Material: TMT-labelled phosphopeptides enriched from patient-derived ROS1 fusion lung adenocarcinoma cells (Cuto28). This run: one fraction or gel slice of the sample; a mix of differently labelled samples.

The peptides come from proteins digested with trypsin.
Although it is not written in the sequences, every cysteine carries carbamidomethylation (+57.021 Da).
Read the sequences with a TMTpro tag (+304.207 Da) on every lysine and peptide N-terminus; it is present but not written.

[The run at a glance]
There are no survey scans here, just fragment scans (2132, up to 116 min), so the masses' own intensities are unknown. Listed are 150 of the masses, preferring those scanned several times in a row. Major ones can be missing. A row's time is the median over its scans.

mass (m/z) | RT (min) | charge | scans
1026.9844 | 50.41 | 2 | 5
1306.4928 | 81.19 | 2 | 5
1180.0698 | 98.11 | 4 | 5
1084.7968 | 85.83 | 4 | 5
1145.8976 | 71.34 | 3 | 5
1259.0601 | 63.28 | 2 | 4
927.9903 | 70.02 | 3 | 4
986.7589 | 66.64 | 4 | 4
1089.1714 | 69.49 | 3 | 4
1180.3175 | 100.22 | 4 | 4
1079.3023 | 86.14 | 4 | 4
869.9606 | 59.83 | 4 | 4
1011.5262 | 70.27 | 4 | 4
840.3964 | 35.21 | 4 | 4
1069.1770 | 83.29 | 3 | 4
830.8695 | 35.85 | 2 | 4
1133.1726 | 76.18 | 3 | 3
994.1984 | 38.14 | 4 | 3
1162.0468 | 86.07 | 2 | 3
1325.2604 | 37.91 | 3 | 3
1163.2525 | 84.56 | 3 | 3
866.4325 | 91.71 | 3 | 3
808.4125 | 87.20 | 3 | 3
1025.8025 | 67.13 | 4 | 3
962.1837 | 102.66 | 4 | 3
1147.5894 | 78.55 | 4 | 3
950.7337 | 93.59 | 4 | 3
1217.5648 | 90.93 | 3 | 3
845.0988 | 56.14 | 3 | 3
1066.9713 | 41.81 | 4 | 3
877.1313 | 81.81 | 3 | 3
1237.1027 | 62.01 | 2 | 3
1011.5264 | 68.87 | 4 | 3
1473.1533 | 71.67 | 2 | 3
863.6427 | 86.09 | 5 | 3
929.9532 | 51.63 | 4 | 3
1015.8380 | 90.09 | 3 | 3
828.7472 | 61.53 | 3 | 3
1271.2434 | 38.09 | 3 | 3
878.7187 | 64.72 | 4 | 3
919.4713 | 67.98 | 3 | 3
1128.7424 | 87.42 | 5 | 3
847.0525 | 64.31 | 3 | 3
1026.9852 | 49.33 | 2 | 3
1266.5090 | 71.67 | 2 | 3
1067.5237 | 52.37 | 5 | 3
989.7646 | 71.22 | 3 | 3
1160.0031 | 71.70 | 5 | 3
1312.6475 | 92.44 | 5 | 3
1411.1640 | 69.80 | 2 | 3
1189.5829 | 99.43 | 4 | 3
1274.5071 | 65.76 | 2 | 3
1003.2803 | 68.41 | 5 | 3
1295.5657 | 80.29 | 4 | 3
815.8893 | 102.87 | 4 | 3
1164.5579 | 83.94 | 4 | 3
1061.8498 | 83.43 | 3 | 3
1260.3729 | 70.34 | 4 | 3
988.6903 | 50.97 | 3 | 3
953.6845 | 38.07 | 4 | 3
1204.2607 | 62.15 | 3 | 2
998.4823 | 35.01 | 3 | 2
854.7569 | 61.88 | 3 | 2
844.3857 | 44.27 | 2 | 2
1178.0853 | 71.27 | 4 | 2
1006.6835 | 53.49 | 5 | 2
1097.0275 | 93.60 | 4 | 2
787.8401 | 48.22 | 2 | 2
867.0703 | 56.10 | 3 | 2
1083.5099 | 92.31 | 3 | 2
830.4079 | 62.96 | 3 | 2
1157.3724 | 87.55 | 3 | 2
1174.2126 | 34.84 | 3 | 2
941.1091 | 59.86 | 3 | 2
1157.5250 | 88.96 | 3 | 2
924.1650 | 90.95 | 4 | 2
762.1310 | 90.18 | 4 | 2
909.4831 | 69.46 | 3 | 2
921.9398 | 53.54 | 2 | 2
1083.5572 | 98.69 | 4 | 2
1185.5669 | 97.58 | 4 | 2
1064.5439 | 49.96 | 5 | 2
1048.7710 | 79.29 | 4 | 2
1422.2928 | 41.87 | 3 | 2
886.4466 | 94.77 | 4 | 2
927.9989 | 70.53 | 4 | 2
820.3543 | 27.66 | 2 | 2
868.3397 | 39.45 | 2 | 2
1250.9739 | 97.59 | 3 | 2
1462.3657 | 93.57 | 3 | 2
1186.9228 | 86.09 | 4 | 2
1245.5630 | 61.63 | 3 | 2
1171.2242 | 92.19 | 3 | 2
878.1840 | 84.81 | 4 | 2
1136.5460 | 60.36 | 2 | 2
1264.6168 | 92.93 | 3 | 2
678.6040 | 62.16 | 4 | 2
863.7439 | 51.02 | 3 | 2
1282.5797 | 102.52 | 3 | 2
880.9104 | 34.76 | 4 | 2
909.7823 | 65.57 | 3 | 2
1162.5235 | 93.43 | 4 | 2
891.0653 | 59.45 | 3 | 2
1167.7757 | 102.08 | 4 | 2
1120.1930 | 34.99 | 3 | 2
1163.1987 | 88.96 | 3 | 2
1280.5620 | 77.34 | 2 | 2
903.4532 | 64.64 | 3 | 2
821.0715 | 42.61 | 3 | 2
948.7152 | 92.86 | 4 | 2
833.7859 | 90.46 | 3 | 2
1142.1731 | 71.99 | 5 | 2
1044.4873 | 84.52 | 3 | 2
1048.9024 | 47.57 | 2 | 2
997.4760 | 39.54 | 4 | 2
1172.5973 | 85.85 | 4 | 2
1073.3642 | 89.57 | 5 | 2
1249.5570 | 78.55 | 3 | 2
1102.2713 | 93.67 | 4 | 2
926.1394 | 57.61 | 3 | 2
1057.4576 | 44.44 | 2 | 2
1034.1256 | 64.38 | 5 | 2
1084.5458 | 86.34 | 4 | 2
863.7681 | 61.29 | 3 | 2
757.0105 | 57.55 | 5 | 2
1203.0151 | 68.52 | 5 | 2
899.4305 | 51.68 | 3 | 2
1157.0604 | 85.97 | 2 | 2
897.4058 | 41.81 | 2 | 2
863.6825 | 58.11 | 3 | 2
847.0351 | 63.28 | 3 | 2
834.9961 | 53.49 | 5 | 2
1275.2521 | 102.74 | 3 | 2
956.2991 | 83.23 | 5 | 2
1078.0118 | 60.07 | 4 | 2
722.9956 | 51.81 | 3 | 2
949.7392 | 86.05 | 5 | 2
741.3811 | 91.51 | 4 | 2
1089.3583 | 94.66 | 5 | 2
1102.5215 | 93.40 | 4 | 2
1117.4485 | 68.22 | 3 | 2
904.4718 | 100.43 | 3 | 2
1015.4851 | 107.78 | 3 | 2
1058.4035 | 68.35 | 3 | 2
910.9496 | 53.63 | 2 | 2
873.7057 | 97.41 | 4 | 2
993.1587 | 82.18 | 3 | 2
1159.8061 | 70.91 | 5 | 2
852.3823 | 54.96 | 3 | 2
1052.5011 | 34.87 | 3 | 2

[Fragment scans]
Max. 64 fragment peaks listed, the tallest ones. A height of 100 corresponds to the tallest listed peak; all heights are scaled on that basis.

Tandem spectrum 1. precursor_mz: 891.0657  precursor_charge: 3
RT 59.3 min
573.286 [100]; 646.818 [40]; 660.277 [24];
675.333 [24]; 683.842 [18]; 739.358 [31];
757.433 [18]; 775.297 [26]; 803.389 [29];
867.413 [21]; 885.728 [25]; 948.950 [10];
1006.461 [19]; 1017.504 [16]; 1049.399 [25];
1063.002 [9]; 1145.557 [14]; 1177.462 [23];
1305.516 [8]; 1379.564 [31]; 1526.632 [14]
Candidates, best first:
* TVHDMEQFGQQQYDIY[Phospho]ER, probability 0.99
From: Isoform 2 of Plakophilin-4 (PKP4, Q99569-2) (or a close relative)
Marked peaks: {"573.29": "b7 2+", "646.82": "b8 2+", "660.28": "y4", "675.33": "b9 2+", "739.36": "b10 2+", "775.30": "y5", "803.39": "b11 2+", "867.41": "b12 2+", "948.95": "b13 2+", "1006.46": "b14 2+", "1017.50": "b6", "1049.40": "y7-NH3", "1063.00": "b15 2+", "1145.56": "b7", "1177.46": "y8-NH3", "1305.52": "y9-NH3", "1379.56": "y10", "1526.63": "y11"}

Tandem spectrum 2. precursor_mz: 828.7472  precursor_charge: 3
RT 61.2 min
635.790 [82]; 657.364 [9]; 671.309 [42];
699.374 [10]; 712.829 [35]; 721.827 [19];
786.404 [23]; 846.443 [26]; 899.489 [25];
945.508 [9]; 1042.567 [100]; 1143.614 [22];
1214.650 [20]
Candidates, best first:
* HSQELQY[Phospho]ATPVFQEVAPR, probability 0.99
From: Allergin-1 (MILR1, Q7Z6M3)
Marked peaks: {"635.79": "b7 2+", "657.36": "b3", "671.31": "b8 2+", "699.37": "y6", "712.83": "b9-H2O 2+", "721.83": "b9 2+", "786.40": "b4", "846.44": "y7", "899.49": "b5", "945.51": "y8", "1042.57": "y9", "1143.61": "y10", "1214.65": "y11"}

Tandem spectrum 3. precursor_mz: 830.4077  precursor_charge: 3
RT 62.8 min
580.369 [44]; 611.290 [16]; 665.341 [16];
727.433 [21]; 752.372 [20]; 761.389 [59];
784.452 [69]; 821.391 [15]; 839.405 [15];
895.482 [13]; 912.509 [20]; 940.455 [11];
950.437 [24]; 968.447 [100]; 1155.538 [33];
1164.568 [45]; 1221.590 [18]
Candidates, best first:
* SDSASSEPVGIY[Phospho]QGFEK, probability 0.99
From: Protein kinase C delta type (PRKCD, Q05655)
Marked peaks: {"665.34": "b4", "727.43": "y3", "752.37": "b5", "761.39": "y10 2+", "784.45": "y4", "821.39": "b6-H2O", "839.41": "b6", "895.48": "y5-NH3", "912.51": "y5", "940.46": "a7", "950.44": "b7-H2O", "968.45": "b7", "1155.54": "y6", "1164.57": "b9", "1221.59": "b10"}

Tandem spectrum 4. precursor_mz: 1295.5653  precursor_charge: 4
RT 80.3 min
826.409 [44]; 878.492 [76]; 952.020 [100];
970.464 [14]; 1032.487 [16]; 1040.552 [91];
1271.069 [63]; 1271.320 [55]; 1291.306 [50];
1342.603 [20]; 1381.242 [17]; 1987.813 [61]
Candidates, best first:
* MAGFDGSAWDEEEEEPPDHQY[Phospho]Y[Phospho]NDFPGKEPPLGGVVDMR, probability 0.60
From: SHC-transforming protein 1 (SHC1, P29353), if the peptide is right
Marked peaks: {"826.41": "b5", "878.49": "y14 2+", "952.02": "y15 2+", "970.46": "b7", "1040.55": "y10", "1271.07": "prec-H3PO4 4+", "1271.32": "prec-H3PO4 4+ isotope", "1291.31": "prec-NH3 4+", "1342.60": "b10", "1987.81": "b15"}

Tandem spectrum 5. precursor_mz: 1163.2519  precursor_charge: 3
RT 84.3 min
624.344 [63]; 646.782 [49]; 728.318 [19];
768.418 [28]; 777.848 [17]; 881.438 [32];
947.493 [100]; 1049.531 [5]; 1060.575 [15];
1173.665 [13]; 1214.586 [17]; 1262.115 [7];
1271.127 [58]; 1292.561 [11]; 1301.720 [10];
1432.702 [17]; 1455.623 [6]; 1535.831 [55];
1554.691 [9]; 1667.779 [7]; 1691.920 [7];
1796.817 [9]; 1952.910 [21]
Candidates, best first:
* NSFNNPAY[Phospho]YVLEGVPHQLLPPEPPSPAR, probability 0.85
* NSFNNPAYY[Phospho]VLEGVPHQLLPPEPPSPAR, probability 0.05
The peaks do not settle the modification site.
From: Phosphatidylinositol 3,4,5-trisphosphate 5-phosphatase 2 (INPPL1, O15357)
Marked peaks for the first candidate: {"624.34": "y6", "768.42": "y14 2+", "881.44": "b5", "947.49": "y9", "1049.53": "b7", "1060.58": "y10", "1173.67": "y11", "1214.59": "b18 2+", "1262.12": "b19-H2O 2+", "1271.13": "b19 2+", "1292.56": "b8", "1301.72": "y12", "1432.70": "b22 2+", "1455.62": "b9", "1535.83": "y14", "1554.69": "b10", "1667.78": "b11", "1691.92": "y16", "1796.82": "b12", "1952.91": "b14"}

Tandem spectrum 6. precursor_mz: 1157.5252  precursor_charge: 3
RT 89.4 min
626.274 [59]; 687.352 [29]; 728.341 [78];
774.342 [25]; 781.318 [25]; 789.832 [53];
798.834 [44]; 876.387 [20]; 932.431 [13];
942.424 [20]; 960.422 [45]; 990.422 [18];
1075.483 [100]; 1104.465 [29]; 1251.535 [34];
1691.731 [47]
Candidates, best first:
* EAQY[Phospho]NNFSGNSLPEYPTVPSYPGSGQWP, probability 0.60
From: Secretory carrier-associated membrane protein 4 (SCAMP4, Q969E2), if the peptide is right
Marked peaks: {"728.34": "y7", "876.39": "b4", "960.42": "y9-H2O", "990.42": "b5", "1075.48": "y10", "1104.47": "b6", "1251.54": "b7", "1691.73": "b12-H2O"}

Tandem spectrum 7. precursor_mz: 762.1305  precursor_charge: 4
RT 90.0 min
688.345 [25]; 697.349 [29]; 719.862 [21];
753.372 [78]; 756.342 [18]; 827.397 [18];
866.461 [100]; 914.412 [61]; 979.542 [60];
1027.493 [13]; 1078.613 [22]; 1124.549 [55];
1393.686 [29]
Candidates, best first:
* EFGDLLVDNMDVPATPLSAY[Phospho]QIPR, probability 0.90
From: GRB2-associated-binding protein 2 (GAB2, Q9UQC2)
Marked peaks: {"688.35": "y12-H2O 2+", "697.35": "y12 2+", "753.37": "b4", "756.34": "y5", "866.46": "b5", "914.41": "y7", "979.54": "b6", "1027.49": "y8", "1078.61": "b7", "1124.55": "y9", "1393.69": "y12"}

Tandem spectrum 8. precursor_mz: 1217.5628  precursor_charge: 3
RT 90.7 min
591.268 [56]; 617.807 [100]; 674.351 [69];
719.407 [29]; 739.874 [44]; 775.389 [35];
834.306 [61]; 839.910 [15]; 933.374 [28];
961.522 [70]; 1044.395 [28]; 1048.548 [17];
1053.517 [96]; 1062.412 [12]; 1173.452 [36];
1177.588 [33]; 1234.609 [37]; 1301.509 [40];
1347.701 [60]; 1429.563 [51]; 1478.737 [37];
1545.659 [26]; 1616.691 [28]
Candidates, best first:
* VAEDLESEGLMAEEVQAVQQQEVY[Phospho]GMMPR, probability 0.90
From: Spectrin alpha chain, non-erythrocytic 1 (SPTAN1, Q13813)
Marked peaks: {"591.27": "y5", "834.31": "y6", "933.37": "y7", "961.52": "b6", "1044.40": "y8-H2O", "1048.55": "b7", "1062.41": "y8", "1173.45": "y9-NH3", "1177.59": "b8", "1234.61": "b9", "1301.51": "y10-NH3", "1347.70": "b10", "1429.56": "y11-NH3", "1478.74": "b11", "1545.66": "y12", "1616.69": "y13"}

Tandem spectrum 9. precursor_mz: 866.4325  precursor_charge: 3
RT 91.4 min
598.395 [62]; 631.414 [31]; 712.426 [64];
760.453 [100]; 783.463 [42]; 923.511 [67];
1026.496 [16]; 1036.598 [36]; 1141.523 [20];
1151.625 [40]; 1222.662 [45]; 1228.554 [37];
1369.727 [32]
Candidates, best first:
* VVQEYIDAFSDY[Phospho]ANFK, probability 0.99
From: Receptor-type tyrosine-protein phosphatase alpha (PTPRA, P18433)
Marked peaks: {"598.40": "y2", "631.41": "b3", "712.43": "y3", "760.45": "b4", "783.46": "y4", "923.51": "b5", "1026.50": "y5", "1036.60": "b6", "1141.52": "y6", "1151.63": "b7", "1222.66": "b8", "1228.55": "y7", "1369.73": "b9"}

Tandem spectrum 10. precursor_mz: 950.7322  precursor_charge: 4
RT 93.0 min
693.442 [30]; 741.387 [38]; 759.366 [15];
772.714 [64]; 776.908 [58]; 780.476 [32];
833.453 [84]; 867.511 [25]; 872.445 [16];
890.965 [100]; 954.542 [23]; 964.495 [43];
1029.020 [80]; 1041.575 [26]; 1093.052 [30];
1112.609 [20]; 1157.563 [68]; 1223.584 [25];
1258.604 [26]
Candidates, best first:
* EKLCY[Phospho]VALDFEQEMATAASSSSLEK, probability 0.98
From: Actin, cytoplasmic 2 (ACTG1, P63261) (or a close relative)
Marked peaks: {"693.44": "y3", "741.39": "b6 2+", "776.91": "b7 2+", "780.48": "y4", "833.45": "b8 2+", "867.51": "y5", "872.45": "y14 2+", "890.97": "b9 2+", "954.54": "y6", "964.50": "b10 2+", "1029.02": "b11 2+", "1041.58": "y7", "1093.05": "b12 2+", "1112.61": "y8", "1157.56": "b13 2+", "1258.60": "b15 2+"}

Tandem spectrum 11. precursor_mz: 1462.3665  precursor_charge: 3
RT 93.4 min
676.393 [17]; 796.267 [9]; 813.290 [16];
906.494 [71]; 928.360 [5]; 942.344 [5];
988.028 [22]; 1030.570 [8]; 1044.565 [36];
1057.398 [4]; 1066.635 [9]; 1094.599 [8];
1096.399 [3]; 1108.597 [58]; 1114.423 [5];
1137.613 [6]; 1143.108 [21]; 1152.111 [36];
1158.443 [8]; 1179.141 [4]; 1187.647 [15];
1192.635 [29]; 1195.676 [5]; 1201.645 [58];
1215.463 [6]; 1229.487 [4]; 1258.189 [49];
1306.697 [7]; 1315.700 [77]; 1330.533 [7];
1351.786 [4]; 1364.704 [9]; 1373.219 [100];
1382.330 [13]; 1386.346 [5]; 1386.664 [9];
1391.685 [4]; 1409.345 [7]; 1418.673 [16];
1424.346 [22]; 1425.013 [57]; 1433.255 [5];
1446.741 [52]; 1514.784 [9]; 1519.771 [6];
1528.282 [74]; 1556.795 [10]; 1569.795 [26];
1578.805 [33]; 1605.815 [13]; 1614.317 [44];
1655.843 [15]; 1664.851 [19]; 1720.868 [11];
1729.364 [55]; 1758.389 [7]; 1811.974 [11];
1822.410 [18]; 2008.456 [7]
Candidates, best first:
* EKAEERPTFDYLQSVLDDFYTATEGQY[Phospho]QQQP, probability 0.99
From: Tyrosine-protein kinase Lyn (LYN, P07948)
Marked peaks: {"676.39": "b6 2+", "906.49": "b10 2+", "928.36": "y7", "988.03": "b11 2+", "1044.57": "b12 2+", "1057.40": "y8", "1066.64": "b4", "1108.60": "b13 2+", "1143.11": "b14-H2O 2+", "1152.11": "b14 2+", "1158.44": "y9", "1192.64": "b15-H2O 2+", "1195.68": "b5", "1201.65": "b15 2+", "1229.49": "y10", "1258.19": "b16 2+", "1306.70": "b17-H2O 2+", "1315.70": "b17 2+", "1330.53": "y11", "1351.79": "b6", "1364.70": "b18-NH3 2+", "1373.22": "b18 2+", "1446.74": "b19 2+", "1519.77": "b20-NH3 2+", "1528.28": "b20 2+", "1569.80": "b21-H2O 2+", "1578.81": "b21 2+", "1605.82": "b22-NH3 2+", "1614.32": "b22 2+", "1655.84": "b23-H2O 2+", "1664.85": "b23 2+", "1720.87": "b24-NH3 2+", "1729.36": "b24 2+", "1811.97": "b10"}

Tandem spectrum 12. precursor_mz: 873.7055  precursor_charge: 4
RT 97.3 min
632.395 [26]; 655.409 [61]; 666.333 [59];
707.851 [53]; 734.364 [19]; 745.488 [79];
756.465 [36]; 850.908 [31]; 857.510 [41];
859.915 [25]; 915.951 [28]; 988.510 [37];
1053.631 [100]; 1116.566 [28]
Candidates, best first:
* VDLIY[Phospho]QNTTAMTIYENLAPVTTFGK, probability 0.90
From: Receptor-type tyrosine-protein phosphatase eta (PTPRJ, Q12913)
Marked peaks: {"632.40": "b3", "655.41": "y3", "745.49": "b4", "756.47": "y4", "857.51": "y5", "988.51": "b5", "1053.63": "y7", "1116.57": "b6"}

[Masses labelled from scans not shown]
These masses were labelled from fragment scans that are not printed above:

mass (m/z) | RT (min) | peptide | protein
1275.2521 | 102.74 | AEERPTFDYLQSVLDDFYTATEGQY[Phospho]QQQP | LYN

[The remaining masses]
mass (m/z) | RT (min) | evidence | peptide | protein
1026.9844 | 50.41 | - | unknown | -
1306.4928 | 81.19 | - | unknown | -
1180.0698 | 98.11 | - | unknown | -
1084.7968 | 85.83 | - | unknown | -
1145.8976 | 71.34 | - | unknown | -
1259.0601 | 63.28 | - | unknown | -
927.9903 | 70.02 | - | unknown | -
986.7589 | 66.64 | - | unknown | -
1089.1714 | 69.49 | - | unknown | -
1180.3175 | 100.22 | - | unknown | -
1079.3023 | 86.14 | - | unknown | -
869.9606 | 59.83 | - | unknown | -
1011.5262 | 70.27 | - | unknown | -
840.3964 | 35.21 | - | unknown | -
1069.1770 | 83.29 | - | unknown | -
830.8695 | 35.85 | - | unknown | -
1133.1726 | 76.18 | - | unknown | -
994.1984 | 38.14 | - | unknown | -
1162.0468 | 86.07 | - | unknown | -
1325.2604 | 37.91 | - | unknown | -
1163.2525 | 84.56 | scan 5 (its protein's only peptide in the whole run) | NSFNNPAY[Phospho]YVLEGVPHQLLPPEPPSPAR (site uncertain) | INPPL1 (rests on one peptide)
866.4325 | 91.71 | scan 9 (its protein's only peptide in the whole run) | VVQEYIDAFSDY[Phospho]ANFK | PTPRA (rests on one peptide)
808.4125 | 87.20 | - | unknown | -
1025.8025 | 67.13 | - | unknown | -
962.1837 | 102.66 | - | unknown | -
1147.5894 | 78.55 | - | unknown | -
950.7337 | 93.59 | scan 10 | EKLCY[Phospho]VALDFEQEMATAASSSSLEK | ACTG1 (or a close relative)
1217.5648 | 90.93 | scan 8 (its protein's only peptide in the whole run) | VAEDLESEGLMAEEVQAVQQQEVY[Phospho]GMMPR | SPTAN1 (rests on one peptide)
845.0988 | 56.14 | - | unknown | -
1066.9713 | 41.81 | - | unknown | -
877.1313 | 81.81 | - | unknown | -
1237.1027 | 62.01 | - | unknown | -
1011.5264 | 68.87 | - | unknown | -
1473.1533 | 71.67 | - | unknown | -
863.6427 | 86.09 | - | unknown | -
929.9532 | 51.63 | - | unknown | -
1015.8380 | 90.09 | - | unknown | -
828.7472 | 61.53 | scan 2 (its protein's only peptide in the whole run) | HSQELQY[Phospho]ATPVFQEVAPR | MILR1 (rests on one peptide)
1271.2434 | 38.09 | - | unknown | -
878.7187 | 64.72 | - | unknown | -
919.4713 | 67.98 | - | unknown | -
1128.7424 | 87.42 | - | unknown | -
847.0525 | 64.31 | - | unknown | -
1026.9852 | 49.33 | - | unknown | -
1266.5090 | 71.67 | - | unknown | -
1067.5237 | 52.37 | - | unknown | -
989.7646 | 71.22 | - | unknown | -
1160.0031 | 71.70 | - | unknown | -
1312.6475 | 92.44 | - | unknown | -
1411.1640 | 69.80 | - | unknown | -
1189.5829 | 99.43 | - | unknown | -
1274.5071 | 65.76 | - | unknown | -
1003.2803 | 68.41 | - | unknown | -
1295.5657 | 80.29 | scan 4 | MAGFDGSAWDEEEEEPPDHQY[Phospho]Y[Phospho]NDFPGKEPPLGGVVDMR (uncertain) | SHC1, if the peptide is right
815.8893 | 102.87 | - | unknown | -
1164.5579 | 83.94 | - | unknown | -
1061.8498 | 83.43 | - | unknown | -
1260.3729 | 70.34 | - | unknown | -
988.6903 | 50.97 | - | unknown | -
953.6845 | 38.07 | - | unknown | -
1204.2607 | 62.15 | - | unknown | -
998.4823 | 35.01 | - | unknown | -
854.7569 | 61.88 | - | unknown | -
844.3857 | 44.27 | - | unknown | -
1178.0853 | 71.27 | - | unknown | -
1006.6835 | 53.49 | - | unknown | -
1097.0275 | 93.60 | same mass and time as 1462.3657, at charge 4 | EKAEERPTFDYLQSVLDDFYTATEGQY[Phospho]QQQP | LYN
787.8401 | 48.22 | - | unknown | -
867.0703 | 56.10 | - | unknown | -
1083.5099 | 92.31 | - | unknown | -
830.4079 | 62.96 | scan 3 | SDSASSEPVGIY[Phospho]QGFEK | PRKCD
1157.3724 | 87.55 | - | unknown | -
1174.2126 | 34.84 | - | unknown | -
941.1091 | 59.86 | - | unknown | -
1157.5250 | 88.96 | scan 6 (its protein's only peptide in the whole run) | EAQY[Phospho]NNFSGNSLPEYPTVPSYPGSGQWP (uncertain) | SCAMP4, if the peptide is right (rests on one peptide)
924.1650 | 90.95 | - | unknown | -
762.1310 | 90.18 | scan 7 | EFGDLLVDNMDVPATPLSAY[Phospho]QIPR | GAB2
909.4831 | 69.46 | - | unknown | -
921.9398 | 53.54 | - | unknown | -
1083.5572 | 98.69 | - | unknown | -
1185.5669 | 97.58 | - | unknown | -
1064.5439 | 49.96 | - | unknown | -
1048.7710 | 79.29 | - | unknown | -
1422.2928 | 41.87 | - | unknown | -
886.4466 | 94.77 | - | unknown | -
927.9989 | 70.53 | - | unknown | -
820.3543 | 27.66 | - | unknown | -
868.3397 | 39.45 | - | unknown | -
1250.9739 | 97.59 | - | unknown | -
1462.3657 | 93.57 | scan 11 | EKAEERPTFDYLQSVLDDFYTATEGQY[Phospho]QQQP | LYN
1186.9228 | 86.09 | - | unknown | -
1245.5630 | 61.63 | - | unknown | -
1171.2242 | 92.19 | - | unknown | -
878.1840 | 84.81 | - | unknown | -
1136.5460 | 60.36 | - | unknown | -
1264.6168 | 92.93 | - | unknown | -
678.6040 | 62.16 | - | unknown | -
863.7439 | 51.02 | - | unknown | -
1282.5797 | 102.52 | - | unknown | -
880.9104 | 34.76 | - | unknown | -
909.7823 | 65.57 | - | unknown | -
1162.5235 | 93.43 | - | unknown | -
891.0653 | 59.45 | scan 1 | TVHDMEQFGQQQYDIY[Phospho]ER | PKP4 (or a close relative)
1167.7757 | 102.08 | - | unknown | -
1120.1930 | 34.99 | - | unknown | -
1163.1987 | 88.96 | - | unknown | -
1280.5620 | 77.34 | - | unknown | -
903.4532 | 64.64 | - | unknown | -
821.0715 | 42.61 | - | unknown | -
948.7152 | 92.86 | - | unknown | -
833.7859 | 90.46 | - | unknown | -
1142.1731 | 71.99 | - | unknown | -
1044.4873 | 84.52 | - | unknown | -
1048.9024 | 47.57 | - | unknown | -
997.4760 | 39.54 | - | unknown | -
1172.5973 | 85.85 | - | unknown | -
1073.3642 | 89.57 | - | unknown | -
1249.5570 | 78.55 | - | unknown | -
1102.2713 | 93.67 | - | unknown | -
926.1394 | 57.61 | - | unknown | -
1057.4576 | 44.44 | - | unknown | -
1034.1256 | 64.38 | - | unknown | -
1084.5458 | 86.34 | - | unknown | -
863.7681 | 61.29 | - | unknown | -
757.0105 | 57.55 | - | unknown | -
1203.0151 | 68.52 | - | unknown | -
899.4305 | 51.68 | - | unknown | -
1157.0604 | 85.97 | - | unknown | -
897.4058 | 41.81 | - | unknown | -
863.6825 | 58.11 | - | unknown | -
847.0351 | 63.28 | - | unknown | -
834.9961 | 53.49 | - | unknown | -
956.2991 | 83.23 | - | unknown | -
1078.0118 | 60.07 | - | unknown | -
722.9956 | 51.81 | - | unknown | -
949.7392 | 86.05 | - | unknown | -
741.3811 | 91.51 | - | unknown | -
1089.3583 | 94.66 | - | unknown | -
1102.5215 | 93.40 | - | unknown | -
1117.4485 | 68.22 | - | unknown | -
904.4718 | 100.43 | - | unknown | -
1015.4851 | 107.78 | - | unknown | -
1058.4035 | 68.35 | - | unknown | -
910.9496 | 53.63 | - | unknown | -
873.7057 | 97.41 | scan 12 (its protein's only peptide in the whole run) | VDLIY[Phospho]QNTTAMTIYENLAPVTTFGK | PTPRJ (rests on one peptide)
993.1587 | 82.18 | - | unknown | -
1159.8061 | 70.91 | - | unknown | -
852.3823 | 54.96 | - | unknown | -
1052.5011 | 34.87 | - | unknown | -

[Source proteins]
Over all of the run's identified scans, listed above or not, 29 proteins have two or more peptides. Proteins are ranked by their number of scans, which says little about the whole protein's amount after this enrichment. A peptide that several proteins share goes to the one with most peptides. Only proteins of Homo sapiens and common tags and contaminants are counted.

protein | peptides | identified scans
Catenin delta-1 (CTNND1, O60716) | 7 | 43
Actin, cytoplasmic 2 (ACTG1, P63261) (or a close relative) | 3 | 11
Proto-oncogene tyrosine-protein kinase ROS (ROS1, P08922) | 6 | 9
Protein kinase C delta type (PRKCD, Q05655) | 3 | 9
Tyrosine-protein kinase Lyn (LYN, P07948) | 3 | 8
Lipoma-preferred partner (LPP, Q93052) | 2 | 7
Src substrate cortactin (CTTN, Q14247) | 2 | 7
Phosphoprotein associated with glycosphingolipid-enriched microdomains 1 (PAG1, Q9NWQ8) | 4 | 6
SHC-transforming protein 1 (SHC1, P29353) | 2 | 6
Occludin (OCLN, Q16625) | 3 | 4
Isoform 2 of Plakophilin-4 (PKP4, Q99569-2) | 3 | 4
GRB2-associated-binding protein 2 (GAB2, Q9UQC2) | 2 | 4
Desmoglein-2 (DSG2, Q14126) | 3 | 3
Rho guanine nucleotide exchange factor 5 (ARHGEF5, Q12774) | 3 | 3
Receptor tyrosine-protein kinase erbB-2 (ERBB2, P04626) | 3 | 3
Plectin (PLEC, Q15149) | 2 | 3
CUB domain-containing protein 1 (CDCP1, Q9H5V8) | 2 | 3
Docking protein 1 (DOK1, Q99704) | 2 | 3
Phosphatidylinositol 3,4,5-trisphosphate 5-phosphatase 1 (INPP5D, Q92835) | 2 | 3
Pyruvate kinase PKM (PKM, P14618) | 2 | 3
Epidermal growth factor receptor (EGFR, P00533) | 2 | 2
GRB2-associated-binding protein 1 (GAB1, Q13480) | 2 | 2
Amyloid beta precursor like protein 2 (APLP2, Q06481) | 2 | 2
Breakpoint cluster region protein (BCR, P11274) | 2 | 2
Arf-GAP with Rho-GAP domain, ANK repeat and PH domain-containing protein 2 (ARAP2, Q8WZ64) | 2 | 2
Ephrin type-A receptor 2 (EPHA2, P29317) | 2 | 2
Myosin-9 (MYH9, P35579) | 2 | 2
Integrin beta-4 (ITGB4, P16144) | 2 | 2
Discoidin, CUB and LCCL domain-containing protein 2 (DCBLD2, Q96PD2) | 2 | 2